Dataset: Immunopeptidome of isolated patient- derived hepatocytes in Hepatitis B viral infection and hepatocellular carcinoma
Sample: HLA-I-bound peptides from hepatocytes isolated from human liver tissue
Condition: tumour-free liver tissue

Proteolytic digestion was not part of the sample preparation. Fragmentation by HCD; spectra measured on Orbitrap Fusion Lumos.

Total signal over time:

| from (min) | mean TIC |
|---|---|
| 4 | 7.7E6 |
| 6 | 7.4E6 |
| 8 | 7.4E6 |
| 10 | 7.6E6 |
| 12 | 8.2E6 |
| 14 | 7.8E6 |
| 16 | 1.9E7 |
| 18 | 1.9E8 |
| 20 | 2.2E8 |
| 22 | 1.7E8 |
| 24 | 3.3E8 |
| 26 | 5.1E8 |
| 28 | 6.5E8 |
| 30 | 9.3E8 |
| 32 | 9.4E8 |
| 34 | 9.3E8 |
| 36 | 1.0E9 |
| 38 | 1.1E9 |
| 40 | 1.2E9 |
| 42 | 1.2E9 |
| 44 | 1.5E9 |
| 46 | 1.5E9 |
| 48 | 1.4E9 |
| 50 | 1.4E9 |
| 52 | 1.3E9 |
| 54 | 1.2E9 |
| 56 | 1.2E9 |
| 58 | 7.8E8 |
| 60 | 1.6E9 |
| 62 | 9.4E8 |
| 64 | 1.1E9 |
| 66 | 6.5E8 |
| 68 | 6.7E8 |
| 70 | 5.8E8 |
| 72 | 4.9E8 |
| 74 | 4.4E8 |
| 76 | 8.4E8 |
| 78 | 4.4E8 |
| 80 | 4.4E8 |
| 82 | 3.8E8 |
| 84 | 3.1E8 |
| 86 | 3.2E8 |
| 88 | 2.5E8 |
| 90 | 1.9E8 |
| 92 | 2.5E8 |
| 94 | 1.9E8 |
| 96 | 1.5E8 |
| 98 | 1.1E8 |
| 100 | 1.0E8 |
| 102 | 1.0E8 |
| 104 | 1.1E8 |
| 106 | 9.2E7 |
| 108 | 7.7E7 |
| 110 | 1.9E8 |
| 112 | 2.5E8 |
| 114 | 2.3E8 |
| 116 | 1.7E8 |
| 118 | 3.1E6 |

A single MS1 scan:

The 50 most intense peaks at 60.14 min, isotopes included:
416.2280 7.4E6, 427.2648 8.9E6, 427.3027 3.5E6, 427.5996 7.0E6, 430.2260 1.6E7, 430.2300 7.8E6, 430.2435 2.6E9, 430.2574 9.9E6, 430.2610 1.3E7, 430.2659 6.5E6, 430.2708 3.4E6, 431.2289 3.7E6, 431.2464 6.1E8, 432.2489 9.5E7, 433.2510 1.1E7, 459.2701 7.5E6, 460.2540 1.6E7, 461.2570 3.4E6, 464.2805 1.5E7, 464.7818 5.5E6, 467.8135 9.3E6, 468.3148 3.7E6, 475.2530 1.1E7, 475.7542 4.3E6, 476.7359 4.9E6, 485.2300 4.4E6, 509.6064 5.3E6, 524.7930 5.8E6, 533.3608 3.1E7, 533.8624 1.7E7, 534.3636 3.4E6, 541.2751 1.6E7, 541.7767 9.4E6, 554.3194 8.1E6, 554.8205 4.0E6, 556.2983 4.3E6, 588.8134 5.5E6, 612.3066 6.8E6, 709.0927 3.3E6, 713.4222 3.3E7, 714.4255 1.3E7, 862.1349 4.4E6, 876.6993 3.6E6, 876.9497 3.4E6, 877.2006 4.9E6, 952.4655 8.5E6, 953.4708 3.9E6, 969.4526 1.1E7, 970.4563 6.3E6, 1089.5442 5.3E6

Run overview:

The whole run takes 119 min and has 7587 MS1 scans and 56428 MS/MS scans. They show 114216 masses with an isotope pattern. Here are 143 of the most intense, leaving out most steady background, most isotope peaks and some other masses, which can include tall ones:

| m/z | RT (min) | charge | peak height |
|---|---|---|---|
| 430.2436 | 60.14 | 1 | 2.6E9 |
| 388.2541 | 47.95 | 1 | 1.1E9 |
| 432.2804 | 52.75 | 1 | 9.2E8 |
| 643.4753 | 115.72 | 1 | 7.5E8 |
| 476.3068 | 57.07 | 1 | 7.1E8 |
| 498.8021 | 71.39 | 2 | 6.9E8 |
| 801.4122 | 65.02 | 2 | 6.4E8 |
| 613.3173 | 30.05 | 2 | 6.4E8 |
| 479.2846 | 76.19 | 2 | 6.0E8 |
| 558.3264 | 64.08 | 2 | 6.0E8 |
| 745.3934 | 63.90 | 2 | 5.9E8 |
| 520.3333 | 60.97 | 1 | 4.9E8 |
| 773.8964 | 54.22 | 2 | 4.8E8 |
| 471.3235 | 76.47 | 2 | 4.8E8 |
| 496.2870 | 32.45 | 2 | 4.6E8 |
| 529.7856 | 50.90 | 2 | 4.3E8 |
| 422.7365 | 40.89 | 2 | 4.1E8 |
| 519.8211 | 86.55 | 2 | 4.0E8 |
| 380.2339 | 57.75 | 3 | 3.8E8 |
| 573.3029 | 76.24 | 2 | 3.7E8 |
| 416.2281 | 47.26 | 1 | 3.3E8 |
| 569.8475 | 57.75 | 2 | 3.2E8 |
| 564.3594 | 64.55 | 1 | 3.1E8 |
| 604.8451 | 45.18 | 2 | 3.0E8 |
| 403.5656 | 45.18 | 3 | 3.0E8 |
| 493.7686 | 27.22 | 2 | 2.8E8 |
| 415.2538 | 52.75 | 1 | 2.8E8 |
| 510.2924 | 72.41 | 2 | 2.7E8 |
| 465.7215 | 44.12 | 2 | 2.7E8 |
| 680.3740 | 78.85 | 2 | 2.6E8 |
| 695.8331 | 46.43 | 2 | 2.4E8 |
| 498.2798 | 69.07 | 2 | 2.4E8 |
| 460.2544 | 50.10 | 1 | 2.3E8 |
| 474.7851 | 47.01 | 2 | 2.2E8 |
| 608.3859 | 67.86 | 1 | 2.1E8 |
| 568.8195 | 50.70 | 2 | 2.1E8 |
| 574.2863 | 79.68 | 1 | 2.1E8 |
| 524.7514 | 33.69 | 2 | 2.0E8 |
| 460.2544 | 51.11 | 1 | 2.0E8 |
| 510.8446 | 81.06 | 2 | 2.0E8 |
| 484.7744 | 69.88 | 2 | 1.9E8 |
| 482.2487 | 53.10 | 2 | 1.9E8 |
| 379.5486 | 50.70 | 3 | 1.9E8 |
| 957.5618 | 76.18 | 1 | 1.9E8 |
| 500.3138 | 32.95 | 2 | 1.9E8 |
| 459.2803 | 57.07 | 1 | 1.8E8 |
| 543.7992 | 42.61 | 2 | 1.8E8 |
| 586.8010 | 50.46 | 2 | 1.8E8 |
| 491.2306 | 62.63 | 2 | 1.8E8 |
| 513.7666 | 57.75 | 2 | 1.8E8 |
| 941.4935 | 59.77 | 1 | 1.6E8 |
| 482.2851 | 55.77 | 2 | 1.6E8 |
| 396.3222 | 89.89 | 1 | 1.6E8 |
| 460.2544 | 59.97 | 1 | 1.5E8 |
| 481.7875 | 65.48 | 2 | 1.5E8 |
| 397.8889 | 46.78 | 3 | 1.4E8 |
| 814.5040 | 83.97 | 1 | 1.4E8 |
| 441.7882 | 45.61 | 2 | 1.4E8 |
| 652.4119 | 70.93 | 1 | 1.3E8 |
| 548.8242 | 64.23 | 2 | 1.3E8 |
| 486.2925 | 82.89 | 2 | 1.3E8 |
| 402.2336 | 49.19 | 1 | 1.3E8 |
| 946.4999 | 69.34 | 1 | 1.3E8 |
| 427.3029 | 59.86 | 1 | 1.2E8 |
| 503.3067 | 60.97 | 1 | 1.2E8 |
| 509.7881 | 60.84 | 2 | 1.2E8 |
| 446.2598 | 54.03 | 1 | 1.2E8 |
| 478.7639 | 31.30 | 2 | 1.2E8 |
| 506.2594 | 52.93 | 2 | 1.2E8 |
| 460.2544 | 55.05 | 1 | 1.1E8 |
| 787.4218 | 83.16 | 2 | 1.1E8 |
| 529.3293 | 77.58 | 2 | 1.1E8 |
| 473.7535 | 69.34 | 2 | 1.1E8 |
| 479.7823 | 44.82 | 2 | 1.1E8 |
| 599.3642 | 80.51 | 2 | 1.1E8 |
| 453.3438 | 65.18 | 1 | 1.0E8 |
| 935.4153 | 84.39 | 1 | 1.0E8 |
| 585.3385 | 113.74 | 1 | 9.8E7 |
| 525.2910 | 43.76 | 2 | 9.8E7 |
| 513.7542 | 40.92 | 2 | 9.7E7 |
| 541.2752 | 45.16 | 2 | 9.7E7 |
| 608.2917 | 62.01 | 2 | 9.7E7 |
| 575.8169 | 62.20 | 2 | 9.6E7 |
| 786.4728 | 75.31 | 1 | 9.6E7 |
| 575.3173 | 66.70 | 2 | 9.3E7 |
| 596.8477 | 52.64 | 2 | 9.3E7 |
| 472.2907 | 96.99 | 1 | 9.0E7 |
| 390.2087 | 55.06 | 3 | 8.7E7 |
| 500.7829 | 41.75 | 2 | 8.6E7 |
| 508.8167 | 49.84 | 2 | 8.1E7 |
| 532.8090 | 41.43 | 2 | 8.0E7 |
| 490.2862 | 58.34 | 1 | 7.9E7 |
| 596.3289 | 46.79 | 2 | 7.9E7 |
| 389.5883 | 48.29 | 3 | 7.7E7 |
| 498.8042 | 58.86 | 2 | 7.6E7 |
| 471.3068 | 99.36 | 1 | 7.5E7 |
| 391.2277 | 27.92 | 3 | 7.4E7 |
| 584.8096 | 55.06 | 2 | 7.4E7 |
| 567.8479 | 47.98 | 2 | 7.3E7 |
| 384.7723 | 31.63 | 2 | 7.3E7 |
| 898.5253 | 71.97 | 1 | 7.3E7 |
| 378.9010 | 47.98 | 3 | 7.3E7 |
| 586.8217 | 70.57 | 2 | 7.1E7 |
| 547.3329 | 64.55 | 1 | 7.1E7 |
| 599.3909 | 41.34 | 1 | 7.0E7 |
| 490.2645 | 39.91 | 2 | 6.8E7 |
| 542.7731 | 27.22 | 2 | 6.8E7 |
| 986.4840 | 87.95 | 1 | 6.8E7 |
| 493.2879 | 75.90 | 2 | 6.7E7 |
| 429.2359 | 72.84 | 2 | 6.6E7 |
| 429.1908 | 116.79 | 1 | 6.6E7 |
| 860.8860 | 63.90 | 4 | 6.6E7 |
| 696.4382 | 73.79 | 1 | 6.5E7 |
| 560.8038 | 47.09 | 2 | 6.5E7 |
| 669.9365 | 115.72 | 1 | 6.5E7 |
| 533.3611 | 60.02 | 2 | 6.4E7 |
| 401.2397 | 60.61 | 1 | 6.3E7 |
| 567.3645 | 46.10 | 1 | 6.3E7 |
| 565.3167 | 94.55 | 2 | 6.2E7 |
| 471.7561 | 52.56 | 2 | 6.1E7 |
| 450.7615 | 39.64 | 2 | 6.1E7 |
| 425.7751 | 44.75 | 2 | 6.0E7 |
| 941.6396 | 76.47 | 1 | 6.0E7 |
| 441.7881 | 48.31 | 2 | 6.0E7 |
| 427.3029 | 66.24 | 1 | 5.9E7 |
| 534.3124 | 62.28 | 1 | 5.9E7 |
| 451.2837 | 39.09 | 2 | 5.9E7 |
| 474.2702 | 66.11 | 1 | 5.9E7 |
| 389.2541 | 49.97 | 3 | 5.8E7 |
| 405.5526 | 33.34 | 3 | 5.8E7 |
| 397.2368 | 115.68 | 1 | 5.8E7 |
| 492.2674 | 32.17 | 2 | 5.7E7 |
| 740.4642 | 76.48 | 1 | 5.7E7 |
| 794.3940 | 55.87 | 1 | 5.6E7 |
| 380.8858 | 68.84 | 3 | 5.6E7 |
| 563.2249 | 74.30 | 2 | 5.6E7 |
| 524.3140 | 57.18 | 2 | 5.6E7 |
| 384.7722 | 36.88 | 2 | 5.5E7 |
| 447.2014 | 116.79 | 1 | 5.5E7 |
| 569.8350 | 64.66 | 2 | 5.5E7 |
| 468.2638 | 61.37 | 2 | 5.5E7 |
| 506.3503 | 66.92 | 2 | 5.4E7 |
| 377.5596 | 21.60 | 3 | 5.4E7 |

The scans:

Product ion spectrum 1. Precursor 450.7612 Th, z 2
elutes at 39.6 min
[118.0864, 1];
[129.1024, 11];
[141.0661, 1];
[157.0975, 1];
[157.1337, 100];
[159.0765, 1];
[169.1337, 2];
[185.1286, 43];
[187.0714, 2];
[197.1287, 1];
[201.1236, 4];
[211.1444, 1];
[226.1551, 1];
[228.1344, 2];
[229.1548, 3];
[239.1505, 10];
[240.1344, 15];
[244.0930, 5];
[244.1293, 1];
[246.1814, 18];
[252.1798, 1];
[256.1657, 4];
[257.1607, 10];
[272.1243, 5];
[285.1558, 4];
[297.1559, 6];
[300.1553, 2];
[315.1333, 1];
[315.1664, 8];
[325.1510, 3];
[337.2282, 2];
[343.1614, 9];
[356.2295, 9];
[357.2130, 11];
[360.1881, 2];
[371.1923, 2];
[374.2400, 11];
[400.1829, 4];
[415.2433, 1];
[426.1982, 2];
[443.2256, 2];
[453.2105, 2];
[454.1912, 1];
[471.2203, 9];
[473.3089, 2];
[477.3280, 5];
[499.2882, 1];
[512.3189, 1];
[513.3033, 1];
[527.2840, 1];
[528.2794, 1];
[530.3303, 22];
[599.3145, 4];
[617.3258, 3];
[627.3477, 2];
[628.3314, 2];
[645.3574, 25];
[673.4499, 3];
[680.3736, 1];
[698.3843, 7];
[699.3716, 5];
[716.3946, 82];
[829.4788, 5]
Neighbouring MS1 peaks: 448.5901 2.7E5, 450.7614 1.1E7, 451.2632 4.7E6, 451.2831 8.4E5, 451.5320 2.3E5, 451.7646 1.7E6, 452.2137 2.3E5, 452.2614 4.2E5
Possible identities:
1) ALADGVQKV, 0.99
Ion assignments: 118.0864 y1 | 129.1024 internal-GV-CO | 157.0975 internal-GV | 157.1337 a2 | 159.0765 internal-AD-CO | 185.1286 b2 | 187.0714 internal-AD | 228.1344 internal-VQ | 229.1548 y2-NH3 | 244.0930 internal-ADG | 246.1814 y2 | 256.1657 b3 | 257.1607 internal-QK | 272.1243 internal-DGV | 285.1558 internal-GVQ | 300.1553 internal-LAD | 343.1614 internal-ADGV | 356.2295 y3-H2O | 357.2130 y3-NH3 | 371.1923 b4 | 374.2400 y3 | 400.1829 internal-DGVQ | 415.2433 y8^2+ | 473.3089 y4 | 499.2882 a6 | 513.3033 y5-NH3 | 527.2840 b6 | 530.3303 y5 | 627.3477 y6-H2O | 628.3314 y6-NH3 | 645.3574 y6 | 698.3843 y7-H2O | 699.3716 y7-NH3 | 716.3946 y7 | 829.4788 y8

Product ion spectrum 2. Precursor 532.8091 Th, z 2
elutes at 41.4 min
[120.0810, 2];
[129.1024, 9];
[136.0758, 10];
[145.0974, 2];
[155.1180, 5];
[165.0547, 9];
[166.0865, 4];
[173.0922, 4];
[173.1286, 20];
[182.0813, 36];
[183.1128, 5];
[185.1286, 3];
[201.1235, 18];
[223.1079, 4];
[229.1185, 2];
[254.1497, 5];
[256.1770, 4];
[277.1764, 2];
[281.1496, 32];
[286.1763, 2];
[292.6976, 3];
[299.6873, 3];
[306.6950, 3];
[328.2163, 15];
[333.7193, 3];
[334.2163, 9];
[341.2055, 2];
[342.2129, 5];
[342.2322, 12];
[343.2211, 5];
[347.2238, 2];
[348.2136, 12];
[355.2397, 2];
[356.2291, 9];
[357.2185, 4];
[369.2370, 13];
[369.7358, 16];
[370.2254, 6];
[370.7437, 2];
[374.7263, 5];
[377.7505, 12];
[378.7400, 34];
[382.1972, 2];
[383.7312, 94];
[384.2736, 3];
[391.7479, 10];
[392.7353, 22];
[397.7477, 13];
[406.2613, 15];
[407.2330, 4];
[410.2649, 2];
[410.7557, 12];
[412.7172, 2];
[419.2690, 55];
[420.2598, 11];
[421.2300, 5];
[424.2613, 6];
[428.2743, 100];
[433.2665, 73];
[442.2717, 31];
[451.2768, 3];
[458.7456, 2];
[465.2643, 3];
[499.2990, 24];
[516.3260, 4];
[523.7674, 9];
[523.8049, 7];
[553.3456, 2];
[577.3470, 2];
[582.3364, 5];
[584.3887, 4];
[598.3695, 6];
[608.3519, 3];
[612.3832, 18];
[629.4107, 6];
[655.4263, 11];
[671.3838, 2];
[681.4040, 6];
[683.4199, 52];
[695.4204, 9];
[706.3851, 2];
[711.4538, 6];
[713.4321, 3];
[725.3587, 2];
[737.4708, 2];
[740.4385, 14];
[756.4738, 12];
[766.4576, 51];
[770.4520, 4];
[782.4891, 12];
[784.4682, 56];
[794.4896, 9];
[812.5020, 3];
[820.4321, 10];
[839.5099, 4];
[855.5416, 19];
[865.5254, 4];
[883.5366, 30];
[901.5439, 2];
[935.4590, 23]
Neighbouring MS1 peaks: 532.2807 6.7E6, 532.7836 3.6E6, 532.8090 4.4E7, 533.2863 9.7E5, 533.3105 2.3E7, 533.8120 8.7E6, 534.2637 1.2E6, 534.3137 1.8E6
Possible identities:
1) RVKDLATVY, 0.99
Ion assignments: 136.0758 Y immonium | 145.0974 internal-AT-CO | 173.0922 internal-AT | 173.1286 internal-TV-CO | 182.0813 y1 | 183.1128 internal-TV-H2O | 185.1286 internal-LA | 201.1235 internal-TV | 229.1185 internal-DL | 256.1770 b2 | 281.1496 y2 | 286.1763 internal-LAT | 306.6950 b5^2+ | 342.2129 b6^2+ | 382.1972 y3 | 383.7312 b7-H2O^2+ | 384.2736 b3 | 392.7353 b7^2+ | 433.2665 b8-H2O^2+ | 442.2717 b8^2+ | 499.2990 b4 | 523.8049 prec-H2O^2+ | 584.3887 a5 | 612.3832 b5 | 655.4263 a6 | 683.4199 b6 | 756.4738 a7 | 766.4576 b7-H2O | 784.4682 b7 | 855.5416 a8 | 865.5254 b8-H2O | 883.5366 b8
Probable co-eluting peptide: KDNERVVGF (2+, m/z 532.28): 166.0865 y1 | 223.1079 y2 | 577.3470 y5 | 706.3851 y6 | 820.4321 y7 | 935.4590 y8

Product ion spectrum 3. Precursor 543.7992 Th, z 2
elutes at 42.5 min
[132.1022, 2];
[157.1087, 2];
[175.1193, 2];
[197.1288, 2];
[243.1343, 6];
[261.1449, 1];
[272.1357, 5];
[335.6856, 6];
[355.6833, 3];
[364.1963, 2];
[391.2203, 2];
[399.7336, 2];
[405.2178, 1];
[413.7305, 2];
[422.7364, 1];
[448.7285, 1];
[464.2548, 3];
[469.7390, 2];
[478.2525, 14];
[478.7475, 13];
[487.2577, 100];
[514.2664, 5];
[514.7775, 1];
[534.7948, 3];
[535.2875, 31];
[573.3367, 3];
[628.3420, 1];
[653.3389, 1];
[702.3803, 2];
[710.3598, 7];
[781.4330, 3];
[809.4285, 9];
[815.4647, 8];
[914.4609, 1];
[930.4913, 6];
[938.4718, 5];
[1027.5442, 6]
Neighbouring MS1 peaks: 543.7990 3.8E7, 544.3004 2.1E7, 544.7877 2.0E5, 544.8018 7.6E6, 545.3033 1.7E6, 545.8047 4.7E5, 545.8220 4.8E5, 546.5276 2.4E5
Possible identities:
1) RDLERGVEI, 0.99
Ion assignments: 132.1022 y1 | 243.1343 y2-H2O | 261.1449 y2 | 272.1357 b2 | 335.6856 b5^2+ | 355.6833 b6-NH3^2+ | 364.1963 b6^2+ | 405.2178 b7-NH3^2+ | 413.7305 b7^2+ | 469.7390 b8-NH3^2+ | 478.2525 b8^2+ | 514.2664 b4 | 534.7948 prec-H2O^2+ | 535.2875 prec-NH3^2+ | 573.3367 y5 | 653.3389 b5-NH3 | 702.3803 y6 | 710.3598 b6-NH3 | 809.4285 b7-NH3 | 815.4647 y7 | 930.4913 y8 | 938.4718 b8-NH3

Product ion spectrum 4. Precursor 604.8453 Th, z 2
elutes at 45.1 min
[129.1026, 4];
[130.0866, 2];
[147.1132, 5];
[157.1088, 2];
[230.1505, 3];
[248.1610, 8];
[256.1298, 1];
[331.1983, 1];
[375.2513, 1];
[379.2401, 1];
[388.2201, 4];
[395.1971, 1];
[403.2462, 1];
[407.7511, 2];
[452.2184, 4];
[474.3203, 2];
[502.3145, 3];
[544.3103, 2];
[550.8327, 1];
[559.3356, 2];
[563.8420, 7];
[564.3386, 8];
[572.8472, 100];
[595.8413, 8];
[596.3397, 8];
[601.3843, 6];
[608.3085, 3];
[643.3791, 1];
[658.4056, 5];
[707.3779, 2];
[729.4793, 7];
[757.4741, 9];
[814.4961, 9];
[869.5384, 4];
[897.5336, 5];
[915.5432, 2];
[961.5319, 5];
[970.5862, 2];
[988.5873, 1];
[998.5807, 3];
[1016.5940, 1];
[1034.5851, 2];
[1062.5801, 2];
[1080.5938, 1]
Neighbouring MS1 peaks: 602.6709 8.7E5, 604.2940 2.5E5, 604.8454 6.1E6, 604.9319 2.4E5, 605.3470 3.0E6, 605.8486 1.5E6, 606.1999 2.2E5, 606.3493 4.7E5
Possible identities:
1) RVFVVGVGM[+15.9949]TK, 0.99
Ion assignments: 129.1026 y1-H2O | 130.0866 y1-NH3 | 147.1132 y1 | 230.1505 y2-H2O | 248.1610 y2 | 331.1983 y3-CH4SO | 375.2513 a3 | 379.2401 b7^2+ | 388.2201 y4-CH4SO | 395.1971 y3 | 403.2462 b3 | 407.7511 b8^2+ | 452.2184 y4 | 474.3203 a4 | 502.3145 b4 | 544.3103 y6-CH4SO | 572.8472 prec-CH4SO^2+ | 595.8413 prec-H2O^2+ | 596.3397 prec-H2O^2+ M+1 | 601.3843 b5 | 608.3085 y6 | 643.3791 y7-CH4SO | 658.4056 b6 | 707.3779 y7 | 729.4793 a7 | 757.4741 b7 | 814.4961 b8 | 897.5336 b9-CH4SO | 961.5319 b9 | 988.5873 y10-CH4SO | 998.5807 b10-CH4SO | 1034.5851 a10 | 1062.5801 b10

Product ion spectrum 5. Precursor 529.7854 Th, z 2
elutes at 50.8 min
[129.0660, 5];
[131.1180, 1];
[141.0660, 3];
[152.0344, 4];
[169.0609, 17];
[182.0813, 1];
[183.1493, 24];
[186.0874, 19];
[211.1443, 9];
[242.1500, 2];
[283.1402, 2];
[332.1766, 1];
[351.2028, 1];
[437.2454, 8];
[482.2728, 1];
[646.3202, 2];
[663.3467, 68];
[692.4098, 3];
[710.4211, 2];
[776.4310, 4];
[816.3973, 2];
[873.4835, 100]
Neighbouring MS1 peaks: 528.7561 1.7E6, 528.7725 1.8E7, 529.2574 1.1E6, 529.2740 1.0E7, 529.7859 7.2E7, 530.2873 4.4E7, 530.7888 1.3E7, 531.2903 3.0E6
Possible identities:
1) GQPIPRVEY, 0.99
Ion assignments: 169.0609 b2-NH3 | 182.0813 y1 | 183.1493 internal-PI-CO | 186.0874 b2 | 211.1443 internal-PI | 283.1402 b3 | 332.1766 y5^2+ | 437.2454 y7^2+ | 482.2728 internal-PRVE | 646.3202 y5-NH3 | 663.3467 y5 | 692.4098 internal-PIPRVE | 776.4310 y6 | 873.4835 y7

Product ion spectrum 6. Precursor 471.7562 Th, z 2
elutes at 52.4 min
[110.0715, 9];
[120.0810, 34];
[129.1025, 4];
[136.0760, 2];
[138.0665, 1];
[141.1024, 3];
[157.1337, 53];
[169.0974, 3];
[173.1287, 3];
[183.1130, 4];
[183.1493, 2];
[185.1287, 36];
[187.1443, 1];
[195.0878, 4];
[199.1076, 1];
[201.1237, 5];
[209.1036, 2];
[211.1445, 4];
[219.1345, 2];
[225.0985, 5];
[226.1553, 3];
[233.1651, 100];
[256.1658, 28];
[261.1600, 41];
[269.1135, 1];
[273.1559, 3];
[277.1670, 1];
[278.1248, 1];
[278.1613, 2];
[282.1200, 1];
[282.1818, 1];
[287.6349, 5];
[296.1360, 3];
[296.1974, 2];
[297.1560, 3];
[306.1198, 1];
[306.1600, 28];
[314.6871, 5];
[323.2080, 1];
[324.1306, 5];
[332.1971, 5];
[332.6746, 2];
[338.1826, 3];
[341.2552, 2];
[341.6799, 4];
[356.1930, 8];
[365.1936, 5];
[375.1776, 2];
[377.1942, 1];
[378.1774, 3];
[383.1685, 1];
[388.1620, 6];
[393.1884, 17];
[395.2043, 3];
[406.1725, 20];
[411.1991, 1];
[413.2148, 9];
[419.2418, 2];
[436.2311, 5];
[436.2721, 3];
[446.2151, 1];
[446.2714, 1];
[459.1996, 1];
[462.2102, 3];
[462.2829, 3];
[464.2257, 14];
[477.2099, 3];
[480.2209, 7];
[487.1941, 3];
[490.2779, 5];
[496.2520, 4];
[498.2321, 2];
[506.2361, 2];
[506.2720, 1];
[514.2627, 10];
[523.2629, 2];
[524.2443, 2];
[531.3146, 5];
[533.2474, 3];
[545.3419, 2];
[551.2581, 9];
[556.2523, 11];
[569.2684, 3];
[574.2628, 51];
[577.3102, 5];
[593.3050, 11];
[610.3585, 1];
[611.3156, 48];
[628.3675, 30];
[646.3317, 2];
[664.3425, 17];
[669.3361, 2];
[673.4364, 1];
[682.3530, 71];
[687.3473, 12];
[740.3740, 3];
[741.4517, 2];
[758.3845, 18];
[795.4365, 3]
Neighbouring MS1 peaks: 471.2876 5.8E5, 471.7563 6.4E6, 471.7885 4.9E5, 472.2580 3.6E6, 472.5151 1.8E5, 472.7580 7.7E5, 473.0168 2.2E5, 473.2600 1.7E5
Possible identities:
1) FIAPTGHSL, 0.99
Ion assignments: 110.0715 H immonium | 120.0810 F immonium | 141.1024 internal-AP-CO | 157.1337 internal-IA-CO | 169.0974 internal-AP | 185.1287 internal-IA | 195.0878 internal-GH | 199.1076 internal-PT | 201.1237 y2-H2O | 219.1345 y2 | 225.0985 internal-HS | 233.1651 a2 | 261.1600 b2 | 278.1248 internal-TGH-H2O | 282.1200 internal-GHS | 282.1818 internal-IAP | 296.1360 internal-TGH | 297.1560 y6-H2O^2+ | 306.1600 y6^2+ | 332.1971 b3 | 332.6746 y7-H2O^2+ | 338.1826 y3-H2O | 341.6799 y7^2+ | 356.1930 y3 | 383.1685 internal-TGHS | 393.1884 internal-PTGH | 395.2043 y4-H2O | 413.2148 y4 | 480.2209 internal-PTGHS | 496.2520 y5-H2O | 514.2627 y5 | 593.3050 y6-H2O | 611.3156 y6 | 664.3425 y7-H2O | 682.3530 y7 | 795.4365 y8

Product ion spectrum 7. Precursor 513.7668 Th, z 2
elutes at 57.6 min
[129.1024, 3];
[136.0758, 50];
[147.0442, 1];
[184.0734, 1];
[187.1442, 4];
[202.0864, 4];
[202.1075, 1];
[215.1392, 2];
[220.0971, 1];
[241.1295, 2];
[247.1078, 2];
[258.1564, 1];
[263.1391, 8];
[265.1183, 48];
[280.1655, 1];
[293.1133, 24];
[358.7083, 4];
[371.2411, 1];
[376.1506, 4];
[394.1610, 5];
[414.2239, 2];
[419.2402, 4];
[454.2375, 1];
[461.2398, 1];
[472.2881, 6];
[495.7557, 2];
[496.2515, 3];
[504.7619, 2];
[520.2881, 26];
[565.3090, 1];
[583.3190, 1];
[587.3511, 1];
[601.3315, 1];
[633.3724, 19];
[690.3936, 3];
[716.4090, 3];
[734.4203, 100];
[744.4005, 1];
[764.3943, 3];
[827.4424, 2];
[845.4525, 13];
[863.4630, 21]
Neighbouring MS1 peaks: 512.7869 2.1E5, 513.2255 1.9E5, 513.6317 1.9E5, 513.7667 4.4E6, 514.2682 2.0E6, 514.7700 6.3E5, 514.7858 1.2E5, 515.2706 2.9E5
Possible identities:
1) YETLTRPF, 0.99
Ion assignments: 136.0758 Y immonium | 187.1442 internal-TL-CO | 215.1392 internal-TL | 258.1564 internal-TR | 263.1391 y2 | 265.1183 a2 | 293.1133 b2 | 358.7083 y6-H2O^2+ | 371.2411 internal-LTR | 376.1506 b3-H2O | 394.1610 b3 | 419.2402 y3 | 472.2881 internal-TLTR | 504.7619 prec-H2O^2+ | 520.2881 y4 | 633.3724 y5 | 716.4090 y6-H2O | 734.4203 y6 | 764.3943 b6 | 845.4525 y7-H2O | 863.4630 y7

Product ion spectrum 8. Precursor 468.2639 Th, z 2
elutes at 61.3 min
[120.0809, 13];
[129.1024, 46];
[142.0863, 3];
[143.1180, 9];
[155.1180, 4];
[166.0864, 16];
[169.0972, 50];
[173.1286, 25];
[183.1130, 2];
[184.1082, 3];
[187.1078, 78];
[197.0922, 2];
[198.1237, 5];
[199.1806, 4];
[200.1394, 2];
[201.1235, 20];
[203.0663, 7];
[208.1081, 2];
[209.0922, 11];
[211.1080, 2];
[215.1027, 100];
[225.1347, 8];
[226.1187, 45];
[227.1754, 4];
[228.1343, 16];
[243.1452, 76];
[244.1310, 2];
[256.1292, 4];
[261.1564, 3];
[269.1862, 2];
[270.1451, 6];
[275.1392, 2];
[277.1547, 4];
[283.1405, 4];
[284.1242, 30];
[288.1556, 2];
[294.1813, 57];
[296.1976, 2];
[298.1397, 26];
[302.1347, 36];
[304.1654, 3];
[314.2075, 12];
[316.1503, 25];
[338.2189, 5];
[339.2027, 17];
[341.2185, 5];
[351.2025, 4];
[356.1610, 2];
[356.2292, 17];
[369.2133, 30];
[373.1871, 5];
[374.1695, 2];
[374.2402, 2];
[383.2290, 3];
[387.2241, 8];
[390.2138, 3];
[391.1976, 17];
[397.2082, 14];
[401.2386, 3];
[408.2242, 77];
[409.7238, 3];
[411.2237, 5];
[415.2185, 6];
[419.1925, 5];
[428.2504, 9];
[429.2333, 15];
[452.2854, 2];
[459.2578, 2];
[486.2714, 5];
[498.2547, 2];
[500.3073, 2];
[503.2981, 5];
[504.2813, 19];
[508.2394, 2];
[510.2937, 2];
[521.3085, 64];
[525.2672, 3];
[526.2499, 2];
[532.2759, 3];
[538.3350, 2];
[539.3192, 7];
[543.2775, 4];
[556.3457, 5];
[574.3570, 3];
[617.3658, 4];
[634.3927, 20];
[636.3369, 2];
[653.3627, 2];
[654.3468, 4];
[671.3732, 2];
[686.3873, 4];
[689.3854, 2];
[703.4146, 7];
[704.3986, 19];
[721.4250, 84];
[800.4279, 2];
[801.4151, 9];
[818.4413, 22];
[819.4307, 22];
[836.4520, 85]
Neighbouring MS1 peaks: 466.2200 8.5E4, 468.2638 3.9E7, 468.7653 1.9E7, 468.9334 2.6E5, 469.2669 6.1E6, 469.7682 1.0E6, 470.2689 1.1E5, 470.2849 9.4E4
Possible identities:
1) VDSLINKF, 0.99
Ion assignments: 120.0809 F immonium | 166.0864 y1 | 173.1286 internal-SL-CO | 183.1130 internal-SL-H2O | 187.1078 a2 | 197.0922 b2-H2O | 199.1806 internal-LI-CO | 200.1394 internal-IN-CO | 201.1235 internal-SL | 203.0663 internal-DS | 215.1027 b2 | 227.1754 internal-LI | 228.1343 internal-IN | 243.1452 internal-NK | 261.1564 y4^2+ | 277.1547 y2-NH3 | 284.1242 b3-H2O | 294.1813 y2 | 296.1976 internal-SLI-H2O | 298.1397 internal-DSL-H2O | 302.1347 b3 | 314.2075 internal-SLI | 316.1503 internal-DSL | 341.2185 internal-LIN | 356.2292 internal-INK | 387.2241 a4 | 390.2138 y3-H2O | 391.1976 y3-NH3 | 397.2082 b4-H2O | 408.2242 y3 | 409.7238 y7-H2O^2+ | 415.2185 b4 | 428.2504 internal-SLIN | 429.2333 internal-DSLI | 459.2578 prec-H2O^2+ | 503.2981 y4-H2O | 504.2813 y4-NH3 | 510.2937 b5-H2O | 521.3085 y4 | 617.3658 y5-NH3 | 634.3927 y5 | 703.4146 y6-H2O | 704.3986 y6-NH3 | 721.4250 y6 | 818.4413 y7-H2O | 819.4307 y7-NH3 | 836.4520 y7

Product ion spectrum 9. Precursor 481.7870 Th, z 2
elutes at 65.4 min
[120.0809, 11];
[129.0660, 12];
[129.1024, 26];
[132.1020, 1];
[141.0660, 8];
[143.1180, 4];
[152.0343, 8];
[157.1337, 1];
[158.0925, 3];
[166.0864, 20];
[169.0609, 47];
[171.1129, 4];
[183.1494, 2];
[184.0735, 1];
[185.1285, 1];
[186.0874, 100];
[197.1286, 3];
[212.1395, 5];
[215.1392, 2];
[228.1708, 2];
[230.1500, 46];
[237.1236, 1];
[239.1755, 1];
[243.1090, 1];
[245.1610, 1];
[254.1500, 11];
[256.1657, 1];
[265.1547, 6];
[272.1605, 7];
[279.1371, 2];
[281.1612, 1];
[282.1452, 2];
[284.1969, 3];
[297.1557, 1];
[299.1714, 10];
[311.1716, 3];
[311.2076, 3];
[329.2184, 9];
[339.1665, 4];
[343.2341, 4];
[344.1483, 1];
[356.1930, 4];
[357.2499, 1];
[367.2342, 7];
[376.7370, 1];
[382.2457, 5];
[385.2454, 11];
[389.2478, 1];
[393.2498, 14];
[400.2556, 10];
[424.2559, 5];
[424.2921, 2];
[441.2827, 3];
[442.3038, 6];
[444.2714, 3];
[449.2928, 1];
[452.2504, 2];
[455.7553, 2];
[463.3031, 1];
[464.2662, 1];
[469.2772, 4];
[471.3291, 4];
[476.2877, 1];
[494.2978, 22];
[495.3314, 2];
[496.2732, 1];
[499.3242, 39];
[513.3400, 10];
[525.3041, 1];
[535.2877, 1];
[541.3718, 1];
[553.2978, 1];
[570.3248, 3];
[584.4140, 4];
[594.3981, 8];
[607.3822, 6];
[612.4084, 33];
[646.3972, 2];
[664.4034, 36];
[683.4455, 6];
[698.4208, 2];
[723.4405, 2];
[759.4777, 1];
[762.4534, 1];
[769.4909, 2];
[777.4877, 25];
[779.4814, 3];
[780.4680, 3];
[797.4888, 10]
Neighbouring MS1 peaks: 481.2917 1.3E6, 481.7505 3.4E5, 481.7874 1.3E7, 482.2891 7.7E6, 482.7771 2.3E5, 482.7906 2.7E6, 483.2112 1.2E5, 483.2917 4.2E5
Possible identities:
1) GQLGITKVF, 0.99
Ion assignments: 120.0809 F immonium | 143.1180 internal-LG-CO | 158.0925 a2 | 166.0864 y1 | 169.0609 b2-NH3 | 171.1129 internal-LG | 186.0874 b2 | 197.1286 internal-IT-H2O | 212.1395 internal-TK-H2O | 215.1392 internal-IT | 228.1708 internal-KV | 230.1500 internal-TK | 254.1500 internal-GIT-H2O | 265.1547 y2 | 272.1605 internal-GIT | 281.1612 b3-H2O | 282.1452 b3-NH3 | 284.1969 internal-LGI | 299.1714 b3 | 339.1665 b4-NH3 | 343.2341 internal-ITK | 356.1930 b4 | 385.2454 internal-LGIT | 389.2478 y7^2+ | 393.2498 y3 | 400.2556 internal-GITK | 441.2827 a5 | 444.2714 y8-H2O^2+ | 452.2504 b5-NH3 | 469.2772 b5 | 476.2877 y4-H2O | 494.2978 y4 | 553.2978 b6-NH3 | 570.3248 b6 | 607.3822 y5 | 646.3972 y6-H2O | 664.4034 y6 | 698.4208 b7 | 759.4777 y7-H2O | 769.4909 a8 | 777.4877 y7 | 779.4814 b8-H2O | 780.4680 b8-NH3 | 797.4888 b8
Probable co-eluting peptide: KLSLVAAM[+15.9949]L (2+, m/z 481.29): 132.1020 y1 | 279.1371 y2 | 329.2184 b3 | 442.3038 b4 | 541.3718 b5 | 612.4084 b6 | 683.4455 b7

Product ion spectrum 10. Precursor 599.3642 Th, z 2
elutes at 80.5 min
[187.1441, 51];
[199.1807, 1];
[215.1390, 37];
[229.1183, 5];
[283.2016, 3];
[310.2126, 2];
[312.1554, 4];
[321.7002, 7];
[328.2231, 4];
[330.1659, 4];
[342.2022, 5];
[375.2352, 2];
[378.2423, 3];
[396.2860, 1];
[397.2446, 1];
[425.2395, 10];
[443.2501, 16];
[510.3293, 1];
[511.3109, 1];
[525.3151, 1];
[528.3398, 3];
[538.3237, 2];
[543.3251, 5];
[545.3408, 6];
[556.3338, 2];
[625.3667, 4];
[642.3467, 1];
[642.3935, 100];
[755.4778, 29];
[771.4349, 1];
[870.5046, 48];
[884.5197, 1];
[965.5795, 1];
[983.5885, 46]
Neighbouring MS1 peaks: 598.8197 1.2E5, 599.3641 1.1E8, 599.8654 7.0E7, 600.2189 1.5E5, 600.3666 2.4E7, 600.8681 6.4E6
Possible identities:
1) TLIDLPGITRV, 0.75
2) TIIDLPGITRV, 0.20
The sequence fits with Ile and with Leu.
Ion assignments under the best match: 187.1441 a2 | 215.1390 b2 | 229.1183 internal-ID | 310.2126 b3-H2O | 321.7002 y6^2+ | 328.2231 b3 | 342.2022 internal-LID | 375.2352 y3 | 378.2423 y7^2+ | 425.2395 b4-H2O | 443.2501 b4 | 525.3151 internal-PGITR | 528.3398 a5 | 538.3237 b5-H2O | 545.3408 y5 | 556.3338 b5 | 625.3667 y6-NH3 | 642.3935 y6 | 755.4778 y7 | 870.5046 y8 | 965.5795 y9-H2O | 983.5885 y9

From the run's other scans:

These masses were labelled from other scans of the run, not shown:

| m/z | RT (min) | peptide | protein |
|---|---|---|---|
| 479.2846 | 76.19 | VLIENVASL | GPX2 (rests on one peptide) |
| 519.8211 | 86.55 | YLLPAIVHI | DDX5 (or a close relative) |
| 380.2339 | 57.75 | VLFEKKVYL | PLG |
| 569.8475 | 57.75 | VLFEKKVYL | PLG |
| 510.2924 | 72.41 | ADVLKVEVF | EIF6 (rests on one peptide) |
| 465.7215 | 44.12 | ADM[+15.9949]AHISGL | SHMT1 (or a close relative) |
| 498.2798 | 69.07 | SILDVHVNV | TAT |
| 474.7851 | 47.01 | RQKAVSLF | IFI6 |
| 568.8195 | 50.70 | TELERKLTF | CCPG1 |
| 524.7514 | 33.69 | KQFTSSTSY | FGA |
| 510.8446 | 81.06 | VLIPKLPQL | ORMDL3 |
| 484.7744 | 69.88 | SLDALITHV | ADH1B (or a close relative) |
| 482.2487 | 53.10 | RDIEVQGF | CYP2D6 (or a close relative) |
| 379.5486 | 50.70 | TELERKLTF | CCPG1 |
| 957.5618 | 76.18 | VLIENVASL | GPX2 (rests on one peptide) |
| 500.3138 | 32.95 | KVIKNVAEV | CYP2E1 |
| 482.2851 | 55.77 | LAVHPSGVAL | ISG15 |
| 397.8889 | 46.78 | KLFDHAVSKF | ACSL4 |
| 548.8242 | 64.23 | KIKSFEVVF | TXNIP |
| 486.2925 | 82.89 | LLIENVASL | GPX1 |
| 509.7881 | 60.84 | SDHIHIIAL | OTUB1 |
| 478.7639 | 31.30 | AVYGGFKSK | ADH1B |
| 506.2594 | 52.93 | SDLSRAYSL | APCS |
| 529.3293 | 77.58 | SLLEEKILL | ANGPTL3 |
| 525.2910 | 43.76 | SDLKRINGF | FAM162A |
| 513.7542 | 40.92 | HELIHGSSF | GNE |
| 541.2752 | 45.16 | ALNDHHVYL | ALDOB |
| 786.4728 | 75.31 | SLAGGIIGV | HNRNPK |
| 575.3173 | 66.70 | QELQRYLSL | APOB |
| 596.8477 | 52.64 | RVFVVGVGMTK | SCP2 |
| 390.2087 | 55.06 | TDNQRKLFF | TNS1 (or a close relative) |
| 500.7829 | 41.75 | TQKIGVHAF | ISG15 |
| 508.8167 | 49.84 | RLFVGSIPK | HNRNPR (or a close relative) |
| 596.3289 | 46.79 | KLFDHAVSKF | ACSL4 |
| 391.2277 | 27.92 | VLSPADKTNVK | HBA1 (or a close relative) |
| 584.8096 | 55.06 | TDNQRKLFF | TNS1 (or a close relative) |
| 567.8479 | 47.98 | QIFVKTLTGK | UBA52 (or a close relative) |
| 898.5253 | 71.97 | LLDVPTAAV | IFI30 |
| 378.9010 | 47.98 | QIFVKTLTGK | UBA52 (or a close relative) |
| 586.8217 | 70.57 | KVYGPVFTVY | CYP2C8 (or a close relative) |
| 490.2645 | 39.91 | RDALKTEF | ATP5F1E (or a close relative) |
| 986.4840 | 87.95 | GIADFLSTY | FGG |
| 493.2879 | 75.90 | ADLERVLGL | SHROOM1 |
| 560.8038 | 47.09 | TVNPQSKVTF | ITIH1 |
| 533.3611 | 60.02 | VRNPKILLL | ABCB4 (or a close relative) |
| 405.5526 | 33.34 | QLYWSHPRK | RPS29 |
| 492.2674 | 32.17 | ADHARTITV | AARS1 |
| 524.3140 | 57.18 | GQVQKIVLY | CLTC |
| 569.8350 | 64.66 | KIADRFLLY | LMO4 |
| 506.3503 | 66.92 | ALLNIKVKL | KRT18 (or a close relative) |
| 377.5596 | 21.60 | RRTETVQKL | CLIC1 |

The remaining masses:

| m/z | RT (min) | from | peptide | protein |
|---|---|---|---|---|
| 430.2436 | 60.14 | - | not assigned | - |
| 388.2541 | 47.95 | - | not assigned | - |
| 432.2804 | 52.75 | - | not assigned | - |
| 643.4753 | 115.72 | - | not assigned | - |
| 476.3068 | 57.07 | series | likely a PEG-type polymer or detergent, one of a series with steps of C2H4O | - |
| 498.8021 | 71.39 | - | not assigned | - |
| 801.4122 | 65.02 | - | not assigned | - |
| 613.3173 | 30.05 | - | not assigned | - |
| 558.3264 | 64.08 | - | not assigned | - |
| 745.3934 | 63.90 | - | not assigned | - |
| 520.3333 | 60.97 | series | likely a PEG-type polymer or detergent, one of a series with steps of C2H4O | - |
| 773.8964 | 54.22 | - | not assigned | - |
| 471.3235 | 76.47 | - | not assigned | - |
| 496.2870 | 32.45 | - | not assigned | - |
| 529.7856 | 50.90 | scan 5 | GQPIPRVEY | PAH (or a close relative) |
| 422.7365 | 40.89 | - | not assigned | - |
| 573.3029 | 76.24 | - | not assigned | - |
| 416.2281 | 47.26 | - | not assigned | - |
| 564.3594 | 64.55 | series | likely a PEG-type polymer or detergent, one of a series with steps of C2H4O | - |
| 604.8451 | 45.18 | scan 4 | RVFVVGVGM[+15.9949]TK | SCP2 |
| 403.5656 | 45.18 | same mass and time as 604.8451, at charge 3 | RVFVVGVGM[+15.9949]TK | SCP2 |
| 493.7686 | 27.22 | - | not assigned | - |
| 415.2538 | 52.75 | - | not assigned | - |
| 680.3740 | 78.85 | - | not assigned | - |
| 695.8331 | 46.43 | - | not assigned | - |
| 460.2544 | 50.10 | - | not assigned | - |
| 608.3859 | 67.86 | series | likely a PEG-type polymer or detergent, one of a series with steps of C2H4O | - |
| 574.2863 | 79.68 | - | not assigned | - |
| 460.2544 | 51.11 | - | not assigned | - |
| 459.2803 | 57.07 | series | likely a PEG-type polymer or detergent, one of a series with steps of C2H4O | - |
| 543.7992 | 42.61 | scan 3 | RDLERGVEI | DDX5 (or a close relative) |
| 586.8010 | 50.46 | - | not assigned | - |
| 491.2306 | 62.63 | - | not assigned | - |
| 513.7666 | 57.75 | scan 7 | YETLTRPF | MRPS34 |
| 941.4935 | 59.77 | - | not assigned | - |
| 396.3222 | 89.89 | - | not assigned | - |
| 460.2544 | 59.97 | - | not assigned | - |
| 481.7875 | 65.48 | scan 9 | GQLGITKVF | SERPINA1 |
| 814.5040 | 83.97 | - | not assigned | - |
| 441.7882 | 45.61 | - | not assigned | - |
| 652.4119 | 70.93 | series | likely a PEG-type polymer or detergent, one of a series with steps of C2H4O | - |
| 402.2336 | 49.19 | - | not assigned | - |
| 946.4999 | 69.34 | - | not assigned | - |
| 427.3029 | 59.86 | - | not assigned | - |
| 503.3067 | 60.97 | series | likely a PEG-type polymer or detergent, one of a series with steps of C2H4O | - |
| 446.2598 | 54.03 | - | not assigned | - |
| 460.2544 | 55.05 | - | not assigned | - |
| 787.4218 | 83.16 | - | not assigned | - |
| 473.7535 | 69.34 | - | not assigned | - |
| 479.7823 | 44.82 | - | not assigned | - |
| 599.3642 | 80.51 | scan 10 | TLIDLPGITRV (I or L uncertain) | MX1 (or a close relative) |
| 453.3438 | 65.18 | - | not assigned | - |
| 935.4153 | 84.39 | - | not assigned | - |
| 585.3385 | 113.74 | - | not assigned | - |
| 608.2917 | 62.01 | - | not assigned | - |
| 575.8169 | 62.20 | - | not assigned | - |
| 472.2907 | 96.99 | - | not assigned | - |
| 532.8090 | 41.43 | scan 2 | RVKDLATVY | APOA1 |
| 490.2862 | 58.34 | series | likely a PEG-type polymer or detergent, one of a series with steps of C2H4O | - |
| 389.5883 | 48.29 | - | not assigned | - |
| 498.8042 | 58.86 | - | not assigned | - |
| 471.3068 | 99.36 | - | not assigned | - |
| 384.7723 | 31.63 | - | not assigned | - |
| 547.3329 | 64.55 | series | likely a PEG-type polymer or detergent, one of a series with steps of C2H4O | - |
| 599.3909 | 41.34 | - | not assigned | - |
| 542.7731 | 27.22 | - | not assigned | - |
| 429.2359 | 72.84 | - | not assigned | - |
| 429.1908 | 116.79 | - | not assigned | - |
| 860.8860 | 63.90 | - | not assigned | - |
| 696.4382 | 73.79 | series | likely a PEG-type polymer or detergent, one of a series with steps of C2H4O | - |
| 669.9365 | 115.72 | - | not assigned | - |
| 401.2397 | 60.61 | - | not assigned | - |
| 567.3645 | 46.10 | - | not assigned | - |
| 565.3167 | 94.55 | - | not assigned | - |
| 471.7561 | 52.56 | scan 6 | FIAPTGHSL | SEPTIN6 (or a close relative) |
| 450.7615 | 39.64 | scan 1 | ALADGVQKV | APOL1 |
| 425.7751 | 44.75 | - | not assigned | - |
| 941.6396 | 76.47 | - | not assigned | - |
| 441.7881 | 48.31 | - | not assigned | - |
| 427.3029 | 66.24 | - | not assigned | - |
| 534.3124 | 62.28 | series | likely a PEG-type polymer or detergent, one of a series with steps of C2H4O | - |
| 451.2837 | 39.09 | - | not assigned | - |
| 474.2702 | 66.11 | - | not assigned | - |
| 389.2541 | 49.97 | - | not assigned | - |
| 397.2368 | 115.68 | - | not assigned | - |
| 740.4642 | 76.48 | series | likely a PEG-type polymer or detergent, one of a series with steps of C2H4O | - |
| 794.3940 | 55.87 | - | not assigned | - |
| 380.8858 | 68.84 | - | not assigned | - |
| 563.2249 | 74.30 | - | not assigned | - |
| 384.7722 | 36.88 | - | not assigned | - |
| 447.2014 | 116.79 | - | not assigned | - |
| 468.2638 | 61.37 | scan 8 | VDSLINKF | CGN |

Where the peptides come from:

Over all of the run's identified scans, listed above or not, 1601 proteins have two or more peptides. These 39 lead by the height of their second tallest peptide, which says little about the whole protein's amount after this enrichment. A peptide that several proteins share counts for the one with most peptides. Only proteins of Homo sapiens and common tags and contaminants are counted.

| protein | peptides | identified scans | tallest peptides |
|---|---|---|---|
| Probable ATP-dependent RNA helicase DDX5 (DDX5, P17844) | 5 | 6 | 4.0E8 1.8E8 1.9E6 |
| All-trans-retinol dehydrogenase [NAD(+)] ADH1B (ADH1B, P00325) | 6 | 7 | 1.9E8 1.2E8 3.4E7 |
| Ubiquitin-like protein ISG15 (ISG15, P05161) | 10 | 10 | 1.6E8 8.6E7 5.6E6 |
| Cytochrome P450 2E1 (CYP2E1, P05181) | 21 | 28 | 1.9E8 6.5E7 2.2E7 |
| Albumin (ALB, P02768) | 11 | 11 | 5.3E7 4.7E7 1.4E7 |
| Carbamoyl-phosphate synthase [ammonia], mitochondrial (CPS1, P31327) | 700 | 767 | 4.5E7 4.5E7 4.3E7 |
| Cytochrome P450 2C9 (CYP2C9, P11712) | 5 | 5 | 5.3E7 4.3E7 5.9E6 |
| Elongation factor 2 (EEF2, P13639) | 10 | 13 | 4.6E7 4.1E7 2.7E7 |
| Fibrinogen gamma chain (FGG, P02679) | 13 | 14 | 6.8E7 4.0E7 7.9E6 |
| Interferon alpha-inducible protein 6 (IFI6, P09912) | 5 | 6 | 2.2E8 3.8E7 3.0E7 |
| Fibrinogen beta chain (FGB, P02675) | 8 | 10 | 4.2E7 3.7E7 6.9E6 |
| Hemoglobin subunit alpha (HBA1, P69905) | 66 | 69 | 7.4E7 3.6E7 1.5E7 |
| Ubiquitin-ribosomal protein eL40 fusion protein (UBA52, P62987) (or a close relative) | 5 | 7 | 7.3E7 3.6E7 3.0E6 |
| Clathrin heavy chain 1 (CLTC, Q00610) | 17 | 22 | 5.6E7 3.4E7 7.1E6 |
| Cell cycle progression protein 1 (CCPG1, Q9ULG6) | 3 | 3 | 2.1E8 3.4E7 4.2E6 |
| Vimentin (VIM, P08670) | 11 | 11 | 4.5E7 3.3E7 1.8E7 |
| Interferon-induced GTP-binding protein Mx1 (MX1, P20591) | 14 | 18 | 1.1E8 3.2E7 2.8E7 |
| Eukaryotic initiation factor 4A-I (EIF4A1, P60842) | 2 | 3 | 3.3E7 3.2E7 |
| Gamma-interferon-inducible lysosomal thiol reductase (IFI30, P13284) | 3 | 3 | 7.3E7 3.1E7 8.5E6 |
| Apolipoprotein B-100 (APOB, P04114) | 39 | 40 | 9.3E7 2.7E7 1.1E7 |
| Cytochrome P450 2C8 (CYP2C8, P10632) | 10 | 12 | 7.1E7 2.7E7 2.1E6 |
| Fibrinogen alpha chain (FGA, P02671) | 26 | 26 | 2.0E8 2.6E7 2.6E7 |
| Ethanolamine-phosphate phospho-lyase (ETNPPL, Q8TBG4) | 4 | 4 | 5.1E7 2.6E7 8.7E5 |
| Fatty acid synthase (FASN, P49327) | 34 | 35 | 3.8E7 2.5E7 1.2E7 |
| Fructose-bisphosphate aldolase B (ALDOB, P05062) | 4 | 4 | 9.7E7 2.5E7 2.5E6 |
| Serum amyloid P-component (APCS, P02743) | 5 | 5 | 1.2E8 2.4E7 1.6E6 |
| Cytochrome P450 2A13 (CYP2A13, Q16696) (or a close relative) | 3 | 3 | 4.2E7 2.4E7 4.1E5 |
| Keratin, type I cytoskeletal 18 (KRT18, P05783) | 14 | 20 | 5.4E7 2.3E7 1.3E7 |
| Renin receptor (ATP6AP2, O75787) | 6 | 6 | 2.2E7 2.2E7 1.7E7 |
| HLA class I histocompatibility antigen, alpha chain E (HLA-E, P13747) | 3 | 5 | 2.7E7 2.2E7 1.5E7 |
| 116 kDa U5 small nuclear ribonucleoprotein component (EFTUD2, Q15029) | 4 | 4 | 2.8E7 2.2E7 4.5E6 |
| Aldo-keto reductase family 1 member C2 (AKR1C2, P52895) | 12 | 13 | 2.4E7 2.1E7 1.5E7 |
| Fructose-bisphosphate aldolase A (ALDOA, P04075) | 4 | 4 | 3.0E7 2.1E7 1.1E7 |
| Albumin (ALB, P02769, Bos taurus), a common contaminant | 92 | 95 | 2.5E7 2.0E7 1.7E7 |
| 4-hydroxyphenylpyruvate dioxygenase (HPD, P32754) | 7 | 8 | 3.0E7 2.0E7 1.3E7 |
| Caveolae-associated protein 1 (CAVIN1, Q6NZI2) | 7 | 7 | 2.2E7 2.0E7 8.0E6 |
| Aldehyde oxidase (AOX1, Q06278) | 12 | 13 | 2.2E7 1.9E7 1.1E7 |
| Heat shock cognate 71 kDa protein (HSPA8, P11142) | 9 | 11 | 2.8E7 1.9E7 1.8E7 |
| Guanidinoacetate N-methyltransferase (GAMT, Q14353) | 3 | 4 | 2.3E7 1.9E7 6.6E6 |